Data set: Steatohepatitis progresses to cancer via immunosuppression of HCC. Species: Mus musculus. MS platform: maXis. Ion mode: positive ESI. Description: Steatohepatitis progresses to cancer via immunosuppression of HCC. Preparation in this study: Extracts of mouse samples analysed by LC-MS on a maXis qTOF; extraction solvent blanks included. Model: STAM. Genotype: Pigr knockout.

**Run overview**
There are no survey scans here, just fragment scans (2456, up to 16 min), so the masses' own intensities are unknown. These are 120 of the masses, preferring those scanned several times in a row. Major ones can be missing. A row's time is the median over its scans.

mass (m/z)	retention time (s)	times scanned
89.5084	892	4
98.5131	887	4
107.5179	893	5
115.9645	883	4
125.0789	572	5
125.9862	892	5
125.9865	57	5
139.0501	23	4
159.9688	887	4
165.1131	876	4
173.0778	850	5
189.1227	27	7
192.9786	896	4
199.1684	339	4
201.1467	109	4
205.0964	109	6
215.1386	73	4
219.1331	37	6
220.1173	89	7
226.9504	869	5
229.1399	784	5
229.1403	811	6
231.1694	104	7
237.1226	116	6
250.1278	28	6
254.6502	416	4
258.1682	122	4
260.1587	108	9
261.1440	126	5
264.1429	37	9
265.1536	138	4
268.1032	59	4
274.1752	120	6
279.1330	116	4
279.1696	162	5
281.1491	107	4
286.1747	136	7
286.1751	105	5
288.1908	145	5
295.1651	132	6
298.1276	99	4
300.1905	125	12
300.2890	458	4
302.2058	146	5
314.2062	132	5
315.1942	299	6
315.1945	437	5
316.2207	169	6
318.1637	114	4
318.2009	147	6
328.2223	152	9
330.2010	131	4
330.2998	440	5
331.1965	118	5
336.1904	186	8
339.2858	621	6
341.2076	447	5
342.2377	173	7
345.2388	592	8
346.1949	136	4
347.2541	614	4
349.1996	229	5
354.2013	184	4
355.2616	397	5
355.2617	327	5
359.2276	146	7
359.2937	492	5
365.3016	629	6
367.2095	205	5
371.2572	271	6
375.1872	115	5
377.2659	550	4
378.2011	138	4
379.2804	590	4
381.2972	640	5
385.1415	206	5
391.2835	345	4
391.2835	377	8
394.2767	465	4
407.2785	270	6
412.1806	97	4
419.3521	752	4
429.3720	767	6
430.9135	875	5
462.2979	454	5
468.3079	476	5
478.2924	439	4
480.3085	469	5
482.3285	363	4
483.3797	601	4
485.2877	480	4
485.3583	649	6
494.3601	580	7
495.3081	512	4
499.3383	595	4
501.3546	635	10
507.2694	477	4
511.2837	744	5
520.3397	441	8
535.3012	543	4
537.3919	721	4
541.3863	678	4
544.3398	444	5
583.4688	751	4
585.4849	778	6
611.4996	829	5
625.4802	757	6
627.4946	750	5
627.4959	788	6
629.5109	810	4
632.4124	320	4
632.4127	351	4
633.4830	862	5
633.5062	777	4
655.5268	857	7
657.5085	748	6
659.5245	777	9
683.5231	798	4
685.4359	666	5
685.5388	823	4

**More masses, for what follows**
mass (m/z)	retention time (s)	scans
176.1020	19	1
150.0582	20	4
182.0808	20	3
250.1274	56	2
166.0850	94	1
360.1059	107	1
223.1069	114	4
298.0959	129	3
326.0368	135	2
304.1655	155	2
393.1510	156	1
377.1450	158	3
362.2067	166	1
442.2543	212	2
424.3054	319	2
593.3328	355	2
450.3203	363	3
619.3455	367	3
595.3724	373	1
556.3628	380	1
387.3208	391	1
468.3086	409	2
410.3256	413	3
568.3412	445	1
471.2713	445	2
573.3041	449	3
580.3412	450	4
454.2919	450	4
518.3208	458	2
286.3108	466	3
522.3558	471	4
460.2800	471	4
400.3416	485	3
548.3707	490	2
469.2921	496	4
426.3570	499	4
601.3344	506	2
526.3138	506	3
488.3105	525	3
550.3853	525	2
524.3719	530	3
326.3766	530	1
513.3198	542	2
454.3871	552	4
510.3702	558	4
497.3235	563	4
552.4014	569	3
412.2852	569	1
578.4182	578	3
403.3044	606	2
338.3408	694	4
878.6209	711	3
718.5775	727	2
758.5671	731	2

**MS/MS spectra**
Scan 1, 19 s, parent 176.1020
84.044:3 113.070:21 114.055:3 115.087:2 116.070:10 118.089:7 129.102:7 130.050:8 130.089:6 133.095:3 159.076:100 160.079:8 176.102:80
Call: The precursor loses H3N (ammonia) to 159.076. C6H13N3O3, [M+H]+: Citrulline or an isomer (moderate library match). NC(=O)NCCCC(N)C(=O)O. Class: Organic acids and derivatives > Carboxylic acids and derivatives.

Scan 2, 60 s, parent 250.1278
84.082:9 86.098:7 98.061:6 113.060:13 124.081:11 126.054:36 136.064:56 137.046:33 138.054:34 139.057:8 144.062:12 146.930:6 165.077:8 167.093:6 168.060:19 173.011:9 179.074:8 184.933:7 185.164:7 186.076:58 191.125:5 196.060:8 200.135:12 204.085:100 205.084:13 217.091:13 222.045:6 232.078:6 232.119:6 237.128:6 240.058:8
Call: Mass differences fit C2H6O to 204.085. Tentatively CCOC1OC(CO)C(O)C(O)C1NC(C)=O (C10H19NO6, [M+H]+). Confidence 0.57. Likely class: Organooxygen compounds. A better scan would help confirm this.
Structure candidates for C10H19NO6 [M+H]+, most likely first:
  CCOC1OC(CO)C(O)C(O)C1NC(C)=O 0.57
  none of these 0.43

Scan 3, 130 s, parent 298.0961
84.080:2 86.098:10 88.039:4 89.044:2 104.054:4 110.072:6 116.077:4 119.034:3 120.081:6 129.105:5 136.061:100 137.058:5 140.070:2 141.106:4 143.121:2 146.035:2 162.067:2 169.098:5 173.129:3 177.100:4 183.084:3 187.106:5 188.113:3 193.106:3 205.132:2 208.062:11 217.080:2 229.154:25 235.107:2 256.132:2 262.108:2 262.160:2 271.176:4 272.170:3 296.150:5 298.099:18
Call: Likely 5'-methylthioadenosine, CSCC1OC(n2cnc3c(N)ncnc32)C(O)C1O (C11H15N5O3S, [M+H]+). Confidence 0.77.
Structure candidates for C11H15N5O3S [M+H]+, most likely first:
  5'-methylthioadenosine, CSCC1OC(n2cnc3c(N)ncnc32)C(O)C1O 0.77
  CSC1C(O)C(CO)OC1n1cnc2c(N)ncnc21 0.05
  none of these 0.18

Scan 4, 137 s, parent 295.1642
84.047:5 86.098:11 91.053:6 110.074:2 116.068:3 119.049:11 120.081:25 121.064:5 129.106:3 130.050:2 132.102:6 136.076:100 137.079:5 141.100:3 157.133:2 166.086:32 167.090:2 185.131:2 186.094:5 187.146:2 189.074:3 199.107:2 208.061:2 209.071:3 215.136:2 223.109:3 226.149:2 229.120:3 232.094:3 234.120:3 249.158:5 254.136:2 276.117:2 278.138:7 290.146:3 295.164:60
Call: Tentative: H-Tyr-Leu-OH (C15H22N2O4, [M+H]+), CC(C)CC(NC(=O)C(N)Cc1ccc(O)cc1)C(=O)O, or a close isomer. Class: Organic acids and derivatives > Carboxylic acids and derivatives.

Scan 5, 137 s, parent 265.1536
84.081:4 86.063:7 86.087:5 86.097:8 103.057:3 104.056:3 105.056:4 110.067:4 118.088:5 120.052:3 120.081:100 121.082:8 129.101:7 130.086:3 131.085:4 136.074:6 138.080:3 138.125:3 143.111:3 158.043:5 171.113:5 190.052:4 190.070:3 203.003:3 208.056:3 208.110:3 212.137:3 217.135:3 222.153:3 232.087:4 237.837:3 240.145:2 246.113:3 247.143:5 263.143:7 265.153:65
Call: [M+H]+ of C14H20N2O3; probably Phenylalanylvaline, CC(C)C(NC(=O)C(N)Cc1ccccc1)C(=O)O or a near isomer. Confidence 0.85. Likely class: Carboxylic acids and derivatives.

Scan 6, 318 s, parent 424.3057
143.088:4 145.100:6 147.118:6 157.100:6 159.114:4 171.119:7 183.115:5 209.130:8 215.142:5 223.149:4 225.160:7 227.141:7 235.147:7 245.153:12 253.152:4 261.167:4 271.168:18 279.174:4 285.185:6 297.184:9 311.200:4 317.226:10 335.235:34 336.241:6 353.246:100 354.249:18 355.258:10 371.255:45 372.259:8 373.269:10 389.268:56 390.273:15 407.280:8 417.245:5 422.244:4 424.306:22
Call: Mass differences fit H2O + NH3 to 389.268. Assigned ions: 389.268 C24H37O4+, 353.246 C24H33O2+. Tentatively 7-Ketodeoxycholic acid, CC(CCC(=O)O)C1CCC2C3C(=O)CC4CC(O)CCC4(C)C3CC(O)C12C (C24H38O5, [M+NH4]+). Confidence 0.64. Likely class: Steroids and steroid derivatives.
Structure candidates for C24H38O5 [M+NH4]+, most likely first:
  7-Ketodeoxycholic acid, CC(CCC(=O)O)C1CCC2C3C(=O)CC4CC(O)CCC4(C)C3CC(O)C12C 0.64
  none of these 0.36

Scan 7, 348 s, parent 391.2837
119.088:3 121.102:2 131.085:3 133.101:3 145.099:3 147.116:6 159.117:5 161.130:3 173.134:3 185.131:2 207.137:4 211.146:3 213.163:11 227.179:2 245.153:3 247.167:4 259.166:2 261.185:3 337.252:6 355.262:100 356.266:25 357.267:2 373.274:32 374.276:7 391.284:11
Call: [M+H-H2O]+ of cholic acid (C24H40O5); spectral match. CC(CCC(=O)O)C1CCC2C3C(O)CC4CC(O)CCC4(C)C3CC(O)C12C The isomer CC(CCC(=O)O)C1CCC2(O)C3C(O)CC4CC(O)CCC4(C)C3CCC12C fits about as well. Belongs to Steroids and steroid derivatives.

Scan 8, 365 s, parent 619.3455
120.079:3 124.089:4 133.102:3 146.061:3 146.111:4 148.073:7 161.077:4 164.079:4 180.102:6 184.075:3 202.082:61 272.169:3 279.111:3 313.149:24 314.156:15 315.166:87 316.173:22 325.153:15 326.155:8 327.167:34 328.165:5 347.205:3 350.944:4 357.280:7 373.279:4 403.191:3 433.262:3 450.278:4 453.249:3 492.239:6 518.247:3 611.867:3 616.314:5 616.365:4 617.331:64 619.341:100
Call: Tentatively Stercobilinogen, CCC1C(=O)NC(Cc2[nH]c(Cc3[nH]c(CC4NC(=O)C(C)C4CC)c(C)c3CCC(=O)O)c(CCC(=O)O)c2C)C1C (C33H48N4O6, [M+Na]+). Confidence 0.66. Likely class: Tetrapyrroles and derivatives.
Structure candidates for C33H48N4O6 [M+Na]+, most likely first:
  Stercobilinogen, CCC1C(=O)NC(Cc2[nH]c(Cc3[nH]c(CC4NC(=O)C(C)C4CC)c(C)c3CCC(=O)O)c(CCC(=O)O)c2C)C1C 0.66
  none of these 0.34

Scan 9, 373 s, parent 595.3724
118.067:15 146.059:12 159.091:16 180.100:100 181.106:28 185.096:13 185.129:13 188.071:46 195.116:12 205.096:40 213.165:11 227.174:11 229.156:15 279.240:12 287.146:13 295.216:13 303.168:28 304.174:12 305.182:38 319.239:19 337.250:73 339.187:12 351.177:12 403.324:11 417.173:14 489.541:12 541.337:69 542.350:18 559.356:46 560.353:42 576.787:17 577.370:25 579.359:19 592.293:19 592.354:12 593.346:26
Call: [M+H]+ of C35H50N2O6; a weak lead is Trp-CA, CC(CCC(=O)NC(Cc1c[nH]c2ccccc12)C(=O)O)C1CCC2C3C(O)CC4CC(O)CCC4(C)C3CC(O)C12C or something close to it. Confidence 0.58. Likely class: Steroids and steroid derivatives.
Structure candidates for C35H50N2O6 [M+H]+, most likely first:
  Trp-CA, CC(CCC(=O)NC(Cc1c[nH]c2ccccc12)C(=O)O)C1CCC2C3C(O)CC4CC(O)CCC4(C)C3CC(O)C12C 0.08
  CC(CCC(=O)NCCCN1C(=O)c2ccccc2C1=O)C1CCC2C3C(O)CC4CC(O)CCC4(C)C3CC(O)C12C 0.04
  none of these 0.88

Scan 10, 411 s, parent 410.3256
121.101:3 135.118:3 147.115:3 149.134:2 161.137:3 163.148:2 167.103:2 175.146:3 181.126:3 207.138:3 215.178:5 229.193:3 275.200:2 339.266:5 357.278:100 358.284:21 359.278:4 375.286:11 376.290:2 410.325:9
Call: Fragment formulas: 375.286 C24H39O3+, 357.278 C24H37O2+, 339.266 C24H35O+, 215.178 C16H23+. Putatively Deoxycholic acid (C24H40O4, [M+NH4]+): CC(CCC(=O)O)C1CCC2C3CCC4CC(O)CCC4(C)C3CC(O)C12C The isomer ChenoDeoxyCholic acid (CC(CCC(=O)O)C1CCC2C3C(O)CC4CC(O)CCC4(C)C3CCC12C) fits about as well. Belongs to Steroids and steroid derivatives.

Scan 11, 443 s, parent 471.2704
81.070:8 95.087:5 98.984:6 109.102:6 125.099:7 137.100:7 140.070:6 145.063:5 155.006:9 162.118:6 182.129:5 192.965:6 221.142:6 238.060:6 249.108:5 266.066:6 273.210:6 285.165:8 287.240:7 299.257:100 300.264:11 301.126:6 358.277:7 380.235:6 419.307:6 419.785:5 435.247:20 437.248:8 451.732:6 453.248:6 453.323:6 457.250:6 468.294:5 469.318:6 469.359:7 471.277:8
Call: Mass differences fit 2 H2O to 435.247. Fragment formulas: 435.247 C21H40O7P+, 299.257 C18H35O3+, 81.070 C6H9+. Likely the lipid LPG 15:0 (C21H43O9P, [M+H]+). Confidence 0.75.

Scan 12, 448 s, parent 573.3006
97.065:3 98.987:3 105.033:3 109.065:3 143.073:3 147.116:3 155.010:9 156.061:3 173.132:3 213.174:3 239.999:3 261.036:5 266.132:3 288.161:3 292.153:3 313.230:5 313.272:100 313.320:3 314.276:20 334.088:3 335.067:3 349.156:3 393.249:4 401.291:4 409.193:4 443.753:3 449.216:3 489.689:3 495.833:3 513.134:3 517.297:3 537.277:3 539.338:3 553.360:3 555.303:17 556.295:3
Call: Likely the lipid LPI 16:0 (C25H49O12P, [M+H]+). Confidence 0.75.

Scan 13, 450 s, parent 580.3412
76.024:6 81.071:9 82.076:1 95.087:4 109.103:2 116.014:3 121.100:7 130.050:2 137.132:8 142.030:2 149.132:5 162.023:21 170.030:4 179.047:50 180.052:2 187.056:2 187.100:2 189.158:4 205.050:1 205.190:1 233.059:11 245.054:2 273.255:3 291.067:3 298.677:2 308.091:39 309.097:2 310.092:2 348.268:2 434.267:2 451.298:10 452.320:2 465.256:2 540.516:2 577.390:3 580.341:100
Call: Mass differences fit C5H7NO3 to 451.298. [M+H]+ of C30H49N3O6S; a weak lead is CC(C)=CCCC(C)=CCCC(C)=CCCC(C)=CCSCC(NC(=O)CCC(N)C(=O)O)C(=O)NCC(=O)O or something close to it. Confidence 0.63. Likely class: Carboxylic acids and derivatives.

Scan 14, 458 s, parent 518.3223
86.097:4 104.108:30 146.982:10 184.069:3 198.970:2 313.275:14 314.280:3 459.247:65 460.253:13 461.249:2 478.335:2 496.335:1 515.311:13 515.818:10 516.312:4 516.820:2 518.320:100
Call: Peaks explained: 459.247 C21H41NaO7P+, 104.108 C5H14NO+. [M+Na]+ of C24H50NO7P. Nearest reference: LPC 16:0; the fit is partial. Branching and the place of the chain on the backbone are not determined. Class: lysophosphatidylcholine.

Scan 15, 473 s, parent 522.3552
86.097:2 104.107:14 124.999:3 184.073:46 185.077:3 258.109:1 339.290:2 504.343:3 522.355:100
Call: Fragments: 504.343 C26H51NO6P+, 184.073 C5H15NO4P+, 124.999 C2H6O4P+, 104.107 C5H14NO+. Fragments are those of a lysophosphatidylcholine. Mass fits LPC 18:1, C26H52NO7P, as [M+H]+.

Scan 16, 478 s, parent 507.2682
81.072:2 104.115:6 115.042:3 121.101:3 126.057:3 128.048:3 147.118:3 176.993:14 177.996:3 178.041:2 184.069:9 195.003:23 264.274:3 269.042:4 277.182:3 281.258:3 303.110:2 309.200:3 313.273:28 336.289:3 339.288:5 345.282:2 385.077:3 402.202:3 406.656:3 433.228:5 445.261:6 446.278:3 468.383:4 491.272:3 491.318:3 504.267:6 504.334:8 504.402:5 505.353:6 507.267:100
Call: A weak lead: LPG 16:0, C22H45O9P, [M+Na]+. Confidence 0.58.

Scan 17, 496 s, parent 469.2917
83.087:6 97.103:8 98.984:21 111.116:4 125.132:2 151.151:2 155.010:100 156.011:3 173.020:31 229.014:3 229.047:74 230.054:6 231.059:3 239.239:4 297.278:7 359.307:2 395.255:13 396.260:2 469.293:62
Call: Lipid LPG O-16:1 (C22H45O8P, [M+H]+); chains and positions are not fixed. Confidence 0.93.

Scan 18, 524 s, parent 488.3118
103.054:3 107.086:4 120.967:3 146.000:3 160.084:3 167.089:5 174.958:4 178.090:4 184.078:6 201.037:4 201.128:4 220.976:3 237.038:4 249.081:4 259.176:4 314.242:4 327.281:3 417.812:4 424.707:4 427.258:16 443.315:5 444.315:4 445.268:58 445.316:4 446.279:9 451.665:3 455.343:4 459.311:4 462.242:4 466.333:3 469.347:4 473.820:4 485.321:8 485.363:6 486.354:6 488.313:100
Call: A weak lead: LPE O-18:1, C23H48NO6P, [M+Na]+. Confidence 0.58.

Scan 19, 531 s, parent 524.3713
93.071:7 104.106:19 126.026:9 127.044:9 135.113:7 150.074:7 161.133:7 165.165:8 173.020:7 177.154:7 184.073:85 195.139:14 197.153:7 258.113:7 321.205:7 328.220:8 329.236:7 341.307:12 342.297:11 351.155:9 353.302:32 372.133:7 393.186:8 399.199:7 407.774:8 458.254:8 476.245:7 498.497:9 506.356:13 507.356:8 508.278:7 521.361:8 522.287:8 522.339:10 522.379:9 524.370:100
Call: Assigned ions: 353.302 C22H41O3+, 184.073 C5H15NO4P+. lysophosphatidylcholine; LPC 18:0; C26H54NO7P; [M+H]+. Branching and the place of the chain on the backbone are not determined.

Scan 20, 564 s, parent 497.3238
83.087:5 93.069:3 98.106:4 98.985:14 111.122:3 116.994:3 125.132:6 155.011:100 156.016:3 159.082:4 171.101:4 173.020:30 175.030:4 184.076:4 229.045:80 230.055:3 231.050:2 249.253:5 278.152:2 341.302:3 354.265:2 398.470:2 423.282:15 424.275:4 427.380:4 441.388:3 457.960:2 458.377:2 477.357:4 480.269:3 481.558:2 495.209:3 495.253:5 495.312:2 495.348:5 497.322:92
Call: Likely the lipid LPG O-18:1 (C24H49O8P, [M+H]+). Confidence 0.88.

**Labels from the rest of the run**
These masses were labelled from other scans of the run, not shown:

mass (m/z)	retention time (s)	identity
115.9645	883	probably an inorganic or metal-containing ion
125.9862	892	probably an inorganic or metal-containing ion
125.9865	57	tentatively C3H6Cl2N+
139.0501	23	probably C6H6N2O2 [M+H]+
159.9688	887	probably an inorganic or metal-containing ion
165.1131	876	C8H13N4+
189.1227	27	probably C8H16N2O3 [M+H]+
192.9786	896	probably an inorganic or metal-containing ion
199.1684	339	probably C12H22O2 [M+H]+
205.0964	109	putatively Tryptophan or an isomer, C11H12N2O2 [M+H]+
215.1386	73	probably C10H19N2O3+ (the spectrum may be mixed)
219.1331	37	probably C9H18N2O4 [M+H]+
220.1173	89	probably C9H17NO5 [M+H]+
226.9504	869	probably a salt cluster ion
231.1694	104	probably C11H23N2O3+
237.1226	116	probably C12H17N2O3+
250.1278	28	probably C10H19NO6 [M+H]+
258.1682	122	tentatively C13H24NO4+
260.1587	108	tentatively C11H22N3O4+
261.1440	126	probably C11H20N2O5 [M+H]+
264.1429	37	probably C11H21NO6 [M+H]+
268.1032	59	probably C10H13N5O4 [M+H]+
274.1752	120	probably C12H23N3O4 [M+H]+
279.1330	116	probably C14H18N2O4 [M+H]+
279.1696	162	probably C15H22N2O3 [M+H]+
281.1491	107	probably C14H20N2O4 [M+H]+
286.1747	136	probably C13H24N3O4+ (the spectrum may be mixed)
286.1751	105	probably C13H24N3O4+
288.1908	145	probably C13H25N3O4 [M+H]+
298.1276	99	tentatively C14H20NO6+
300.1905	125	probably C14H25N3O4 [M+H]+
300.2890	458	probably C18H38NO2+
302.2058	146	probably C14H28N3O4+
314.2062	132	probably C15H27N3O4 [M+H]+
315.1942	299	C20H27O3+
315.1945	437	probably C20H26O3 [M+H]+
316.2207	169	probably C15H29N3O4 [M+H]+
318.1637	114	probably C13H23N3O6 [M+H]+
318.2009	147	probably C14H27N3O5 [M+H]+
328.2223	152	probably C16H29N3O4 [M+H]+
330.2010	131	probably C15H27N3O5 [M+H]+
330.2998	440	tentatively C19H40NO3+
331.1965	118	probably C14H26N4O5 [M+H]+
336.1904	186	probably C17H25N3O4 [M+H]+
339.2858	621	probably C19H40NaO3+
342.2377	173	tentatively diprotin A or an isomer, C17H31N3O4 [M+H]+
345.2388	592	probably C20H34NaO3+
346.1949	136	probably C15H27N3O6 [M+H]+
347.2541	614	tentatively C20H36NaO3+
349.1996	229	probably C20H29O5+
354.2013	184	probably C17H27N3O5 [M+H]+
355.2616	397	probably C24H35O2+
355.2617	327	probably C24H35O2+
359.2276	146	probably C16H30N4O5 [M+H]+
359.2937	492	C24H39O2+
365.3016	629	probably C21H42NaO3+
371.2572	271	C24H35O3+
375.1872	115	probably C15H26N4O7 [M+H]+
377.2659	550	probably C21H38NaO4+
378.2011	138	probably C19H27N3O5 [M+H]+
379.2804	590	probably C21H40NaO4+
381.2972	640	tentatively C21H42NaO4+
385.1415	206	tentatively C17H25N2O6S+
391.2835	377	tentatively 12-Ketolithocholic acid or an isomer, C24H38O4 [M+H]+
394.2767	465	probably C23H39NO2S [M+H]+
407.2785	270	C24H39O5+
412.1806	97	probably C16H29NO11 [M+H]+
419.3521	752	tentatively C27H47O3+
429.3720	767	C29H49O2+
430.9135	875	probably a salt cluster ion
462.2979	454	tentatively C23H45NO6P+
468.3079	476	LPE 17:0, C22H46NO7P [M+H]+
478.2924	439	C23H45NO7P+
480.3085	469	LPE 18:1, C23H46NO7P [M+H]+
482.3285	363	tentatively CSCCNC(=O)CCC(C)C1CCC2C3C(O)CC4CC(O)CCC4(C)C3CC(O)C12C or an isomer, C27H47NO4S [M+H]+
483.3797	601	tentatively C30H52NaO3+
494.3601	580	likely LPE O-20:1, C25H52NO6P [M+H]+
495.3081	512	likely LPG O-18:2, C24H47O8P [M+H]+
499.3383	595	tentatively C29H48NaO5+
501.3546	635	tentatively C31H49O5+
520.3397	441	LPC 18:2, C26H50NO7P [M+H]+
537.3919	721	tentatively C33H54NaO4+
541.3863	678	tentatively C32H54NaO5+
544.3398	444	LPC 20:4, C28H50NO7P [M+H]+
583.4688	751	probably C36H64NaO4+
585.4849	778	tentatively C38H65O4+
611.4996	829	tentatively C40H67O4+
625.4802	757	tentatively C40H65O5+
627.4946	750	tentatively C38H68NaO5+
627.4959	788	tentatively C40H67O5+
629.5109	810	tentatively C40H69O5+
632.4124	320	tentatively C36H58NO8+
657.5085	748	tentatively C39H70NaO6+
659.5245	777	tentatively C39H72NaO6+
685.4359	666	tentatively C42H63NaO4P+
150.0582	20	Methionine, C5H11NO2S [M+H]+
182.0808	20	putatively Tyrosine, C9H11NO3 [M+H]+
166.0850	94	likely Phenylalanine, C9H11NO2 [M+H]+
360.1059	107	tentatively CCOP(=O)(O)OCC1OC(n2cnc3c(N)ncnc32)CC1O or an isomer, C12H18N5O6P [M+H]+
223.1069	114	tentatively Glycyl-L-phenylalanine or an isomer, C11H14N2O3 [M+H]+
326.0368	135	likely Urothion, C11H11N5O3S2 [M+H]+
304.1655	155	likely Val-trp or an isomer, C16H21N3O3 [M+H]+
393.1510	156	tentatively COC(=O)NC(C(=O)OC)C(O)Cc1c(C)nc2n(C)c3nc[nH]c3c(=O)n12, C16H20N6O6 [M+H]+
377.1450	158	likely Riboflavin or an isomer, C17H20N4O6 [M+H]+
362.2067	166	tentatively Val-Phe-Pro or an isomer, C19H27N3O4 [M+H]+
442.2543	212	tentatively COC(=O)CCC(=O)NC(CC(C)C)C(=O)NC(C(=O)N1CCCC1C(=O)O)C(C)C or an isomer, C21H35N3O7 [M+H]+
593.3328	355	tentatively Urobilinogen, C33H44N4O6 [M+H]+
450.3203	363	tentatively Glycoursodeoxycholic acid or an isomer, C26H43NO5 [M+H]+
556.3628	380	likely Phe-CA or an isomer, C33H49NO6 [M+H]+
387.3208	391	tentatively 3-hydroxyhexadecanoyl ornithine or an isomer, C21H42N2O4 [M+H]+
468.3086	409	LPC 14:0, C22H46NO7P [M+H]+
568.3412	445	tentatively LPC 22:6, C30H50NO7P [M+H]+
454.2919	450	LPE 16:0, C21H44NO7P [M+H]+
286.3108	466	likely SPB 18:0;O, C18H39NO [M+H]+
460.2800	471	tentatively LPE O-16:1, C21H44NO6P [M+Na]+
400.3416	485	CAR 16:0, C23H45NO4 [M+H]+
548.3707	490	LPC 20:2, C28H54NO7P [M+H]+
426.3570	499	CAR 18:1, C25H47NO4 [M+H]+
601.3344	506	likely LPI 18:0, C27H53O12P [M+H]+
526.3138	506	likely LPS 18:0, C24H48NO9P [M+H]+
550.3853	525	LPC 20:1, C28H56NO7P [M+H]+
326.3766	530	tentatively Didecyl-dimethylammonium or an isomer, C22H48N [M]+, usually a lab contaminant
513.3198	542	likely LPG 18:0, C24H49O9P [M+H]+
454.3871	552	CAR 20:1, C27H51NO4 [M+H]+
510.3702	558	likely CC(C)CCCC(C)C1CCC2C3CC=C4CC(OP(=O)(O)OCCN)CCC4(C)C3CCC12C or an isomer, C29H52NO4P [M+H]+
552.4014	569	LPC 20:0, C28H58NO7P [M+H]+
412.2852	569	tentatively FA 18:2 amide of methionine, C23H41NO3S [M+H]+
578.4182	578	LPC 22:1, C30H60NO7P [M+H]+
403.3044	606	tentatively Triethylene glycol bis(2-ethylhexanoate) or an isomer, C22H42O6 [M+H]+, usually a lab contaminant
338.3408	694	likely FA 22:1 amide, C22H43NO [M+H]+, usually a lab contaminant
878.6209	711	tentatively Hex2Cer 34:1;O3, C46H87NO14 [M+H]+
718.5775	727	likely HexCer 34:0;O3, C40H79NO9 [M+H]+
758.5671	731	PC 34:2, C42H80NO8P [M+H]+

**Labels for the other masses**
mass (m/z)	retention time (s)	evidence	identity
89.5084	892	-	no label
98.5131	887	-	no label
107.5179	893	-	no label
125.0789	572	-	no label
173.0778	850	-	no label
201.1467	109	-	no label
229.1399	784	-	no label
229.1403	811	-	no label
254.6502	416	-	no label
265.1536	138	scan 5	likely Phenylalanylvaline or an isomer, C14H20N2O3 [M+H]+
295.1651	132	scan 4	tentatively H-Tyr-Leu-OH or an isomer, C15H22N2O4 [M+H]+
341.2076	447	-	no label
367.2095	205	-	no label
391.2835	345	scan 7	putatively cholic acid or an isomer, C24H40O5 [M+H-H2O]+
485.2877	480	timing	probably [M+H]+ of the molecule that gives 507.2694 (tentatively LPG 16:0)
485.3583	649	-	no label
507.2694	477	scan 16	tentatively LPG 16:0, C22H45O9P [M+Na]+
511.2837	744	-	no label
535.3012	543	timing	probably [M+Na]+ of the molecule that gives 513.3198 (likely LPG 18:0)
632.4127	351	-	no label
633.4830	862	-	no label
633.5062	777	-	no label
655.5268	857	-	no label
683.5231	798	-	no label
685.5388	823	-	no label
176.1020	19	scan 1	tentatively Citrulline or an isomer, C6H13N3O3 [M+H]+
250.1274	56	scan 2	tentatively CCOC1OC(CO)C(O)C(O)C1NC(C)=O, C10H19NO6 [M+H]+
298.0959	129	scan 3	likely 5'-methylthioadenosine, C11H15N5O3S [M+H]+
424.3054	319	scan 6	tentatively 7-Ketodeoxycholic acid, C24H38O5 [M+NH4]+
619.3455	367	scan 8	tentatively Stercobilinogen, C33H48N4O6 [M+Na]+
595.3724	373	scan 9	tentatively Trp-CA or an isomer, C35H50N2O6 [M+H]+
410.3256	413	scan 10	putatively Deoxycholic acid or an isomer, C24H40O4 [M+NH4]+
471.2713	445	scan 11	likely LPG 15:0, C21H43O9P [M+H]+
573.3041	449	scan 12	likely LPI 16:0, C25H49O12P [M+H]+
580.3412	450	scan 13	tentatively CC(C)=CCCC(C)=CCCC(C)=CCCC(C)=CCSCC(NC(=O)CCC(N)C(=O)O)C(=O)NCC(=O)O or an isomer, C30H49N3O6S [M+H]+
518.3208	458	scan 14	tentatively LPC 16:0 or an isomer, C24H50NO7P [M+Na]+
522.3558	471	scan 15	LPC 18:1, C26H52NO7P [M+H]+
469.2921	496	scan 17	LPG O-16:1, C22H45O8P [M+H]+
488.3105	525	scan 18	tentatively LPE O-18:1, C23H48NO6P [M+Na]+
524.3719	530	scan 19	LPC 18:0, C26H54NO7P [M+H]+
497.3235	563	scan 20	likely LPG O-18:1, C24H49O8P [M+H]+

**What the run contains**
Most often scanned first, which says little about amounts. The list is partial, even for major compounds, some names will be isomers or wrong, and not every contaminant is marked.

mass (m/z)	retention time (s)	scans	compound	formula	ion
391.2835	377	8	tentatively 12-Ketolithocholic acid or an isomer	C24H38O4	[M+H]+
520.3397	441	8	LPC 18:2	C26H50NO7P	[M+H]+
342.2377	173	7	tentatively diprotin A or an isomer	C17H31N3O4	[M+H]+
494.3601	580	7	likely LPE O-20:1	C25H52NO6P	[M+H]+
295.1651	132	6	tentatively H-Tyr-Leu-OH or an isomer	C15H22N2O4	[M+H]+
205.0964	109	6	putatively Tryptophan or an isomer	C11H12N2O2	[M+H]+
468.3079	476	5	LPE 17:0	C22H46NO7P	[M+H]+
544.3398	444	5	LPC 20:4	C28H50NO7P	[M+H]+
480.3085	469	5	LPE 18:1	C23H46NO7P	[M+H]+
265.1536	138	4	likely Phenylalanylvaline or an isomer	C14H20N2O3	[M+H]+
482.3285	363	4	tentatively CSCCNC(=O)CCC(C)C1CCC2C3C(O)CC4CC(O)CCC4(C)C3CC(O)C12C or an isomer	C27H47NO4S	[M+H]+
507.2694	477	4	tentatively LPG 16:0	C22H45O9P	[M+Na]+
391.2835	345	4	putatively cholic acid or an isomer	C24H40O5	[M+H-H2O]+
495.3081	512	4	likely LPG O-18:2	C24H47O8P	[M+H]+
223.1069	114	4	tentatively Glycyl-L-phenylalanine or an isomer	C11H14N2O3	[M+H]+
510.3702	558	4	likely CC(C)CCCC(C)C1CCC2C3CC=C4CC(OP(=O)(O)OCCN)CCC4(C)C3CCC12C or an isomer	C29H52NO4P	[M+H]+
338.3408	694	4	likely FA 22:1 amide, usually a lab contaminant	C22H43NO	[M+H]+
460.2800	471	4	tentatively LPE O-16:1	C21H44NO6P	[M+Na]+
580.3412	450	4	tentatively CC(C)=CCCC(C)=CCCC(C)=CCCC(C)=CCSCC(NC(=O)CCC(N)C(=O)O)C(=O)NCC(=O)O or an isomer	C30H49N3O6S	[M+H]+
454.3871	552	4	CAR 20:1	C27H51NO4	[M+H]+
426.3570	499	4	CAR 18:1	C25H47NO4	[M+H]+
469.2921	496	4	LPG O-16:1	C22H45O8P	[M+H]+
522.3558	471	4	LPC 18:1	C26H52NO7P	[M+H]+
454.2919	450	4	LPE 16:0	C21H44NO7P	[M+H]+
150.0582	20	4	Methionine	C5H11NO2S	[M+H]+
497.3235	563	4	likely LPG O-18:1	C24H49O8P	[M+H]+
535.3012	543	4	likely LPG 18:0	C24H49O9P	probably [M+Na]+
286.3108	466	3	likely SPB 18:0;O	C18H39NO	[M+H]+
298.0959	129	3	likely 5'-methylthioadenosine	C11H15N5O3S	[M+H]+
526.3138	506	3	likely LPS 18:0	C24H48NO9P	[M+H]+
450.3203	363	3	tentatively Glycoursodeoxycholic acid or an isomer	C26H43NO5	[M+H]+
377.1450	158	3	likely Riboflavin or an isomer	C17H20N4O6	[M+H]+
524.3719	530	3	LPC 18:0	C26H54NO7P	[M+H]+
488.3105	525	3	tentatively LPE O-18:1	C23H48NO6P	[M+Na]+
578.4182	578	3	LPC 22:1	C30H60NO7P	[M+H]+
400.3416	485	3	CAR 16:0	C23H45NO4	[M+H]+
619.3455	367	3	tentatively Stercobilinogen	C33H48N4O6	[M+Na]+
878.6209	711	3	tentatively Hex2Cer 34:1;O3	C46H87NO14	[M+H]+
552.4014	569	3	LPC 20:0	C28H58NO7P	[M+H]+
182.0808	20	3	putatively Tyrosine	C9H11NO3	[M+H]+
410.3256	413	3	putatively Deoxycholic acid or an isomer	C24H40O4	[M+NH4]+
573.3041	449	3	likely LPI 16:0	C25H49O12P	[M+H]+
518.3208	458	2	tentatively LPC 16:0 or an isomer	C24H50NO7P	[M+Na]+
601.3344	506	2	likely LPI 18:0	C27H53O12P	[M+H]+
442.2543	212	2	tentatively COC(=O)CCC(=O)NC(CC(C)C)C(=O)NC(C(=O)N1CCCC1C(=O)O)C(C)C or an isomer	C21H35N3O7	[M+H]+
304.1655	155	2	likely Val-trp or an isomer	C16H21N3O3	[M+H]+
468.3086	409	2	LPC 14:0	C22H46NO7P	[M+H]+
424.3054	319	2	tentatively 7-Ketodeoxycholic acid	C24H38O5	[M+NH4]+
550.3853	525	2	LPC 20:1	C28H56NO7P	[M+H]+
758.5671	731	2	PC 34:2	C42H80NO8P	[M+H]+
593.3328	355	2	tentatively Urobilinogen	C33H44N4O6	[M+H]+
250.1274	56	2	tentatively CCOC1OC(CO)C(O)C(O)C1NC(C)=O	C10H19NO6	[M+H]+
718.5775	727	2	likely HexCer 34:0;O3	C40H79NO9	[M+H]+
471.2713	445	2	likely LPG 15:0	C21H43O9P	[M+H]+
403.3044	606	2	tentatively Triethylene glycol bis(2-ethylhexanoate) or an isomer, usually a lab contaminant	C22H42O6	[M+H]+
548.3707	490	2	LPC 20:2	C28H54NO7P	[M+H]+
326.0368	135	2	likely Urothion	C11H11N5O3S2	[M+H]+
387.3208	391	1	tentatively 3-hydroxyhexadecanoyl ornithine or an isomer	C21H42N2O4	[M+H]+
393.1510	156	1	tentatively COC(=O)NC(C(=O)OC)C(O)Cc1c(C)nc2n(C)c3nc[nH]c3c(=O)n12	C16H20N6O6	[M+H]+
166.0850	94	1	likely Phenylalanine	C9H11NO2	[M+H]+
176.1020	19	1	tentatively Citrulline or an isomer	C6H13N3O3	[M+H]+
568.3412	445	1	tentatively LPC 22:6	C30H50NO7P	[M+H]+
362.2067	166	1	tentatively Val-Phe-Pro or an isomer	C19H27N3O4	[M+H]+
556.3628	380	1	likely Phe-CA or an isomer	C33H49NO6	[M+H]+
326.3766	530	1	tentatively Didecyl-dimethylammonium or an isomer, usually a lab contaminant	C22H48N	[M]+
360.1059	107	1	tentatively CCOP(=O)(O)OCC1OC(n2cnc3c(N)ncnc32)CC1O or an isomer	C12H18N5O6P	[M+H]+
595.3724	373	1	tentatively Trp-CA or an isomer	C35H50N2O6	[M+H]+
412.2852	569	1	tentatively FA 18:2 amide of methionine	C23H41NO3S	[M+H]+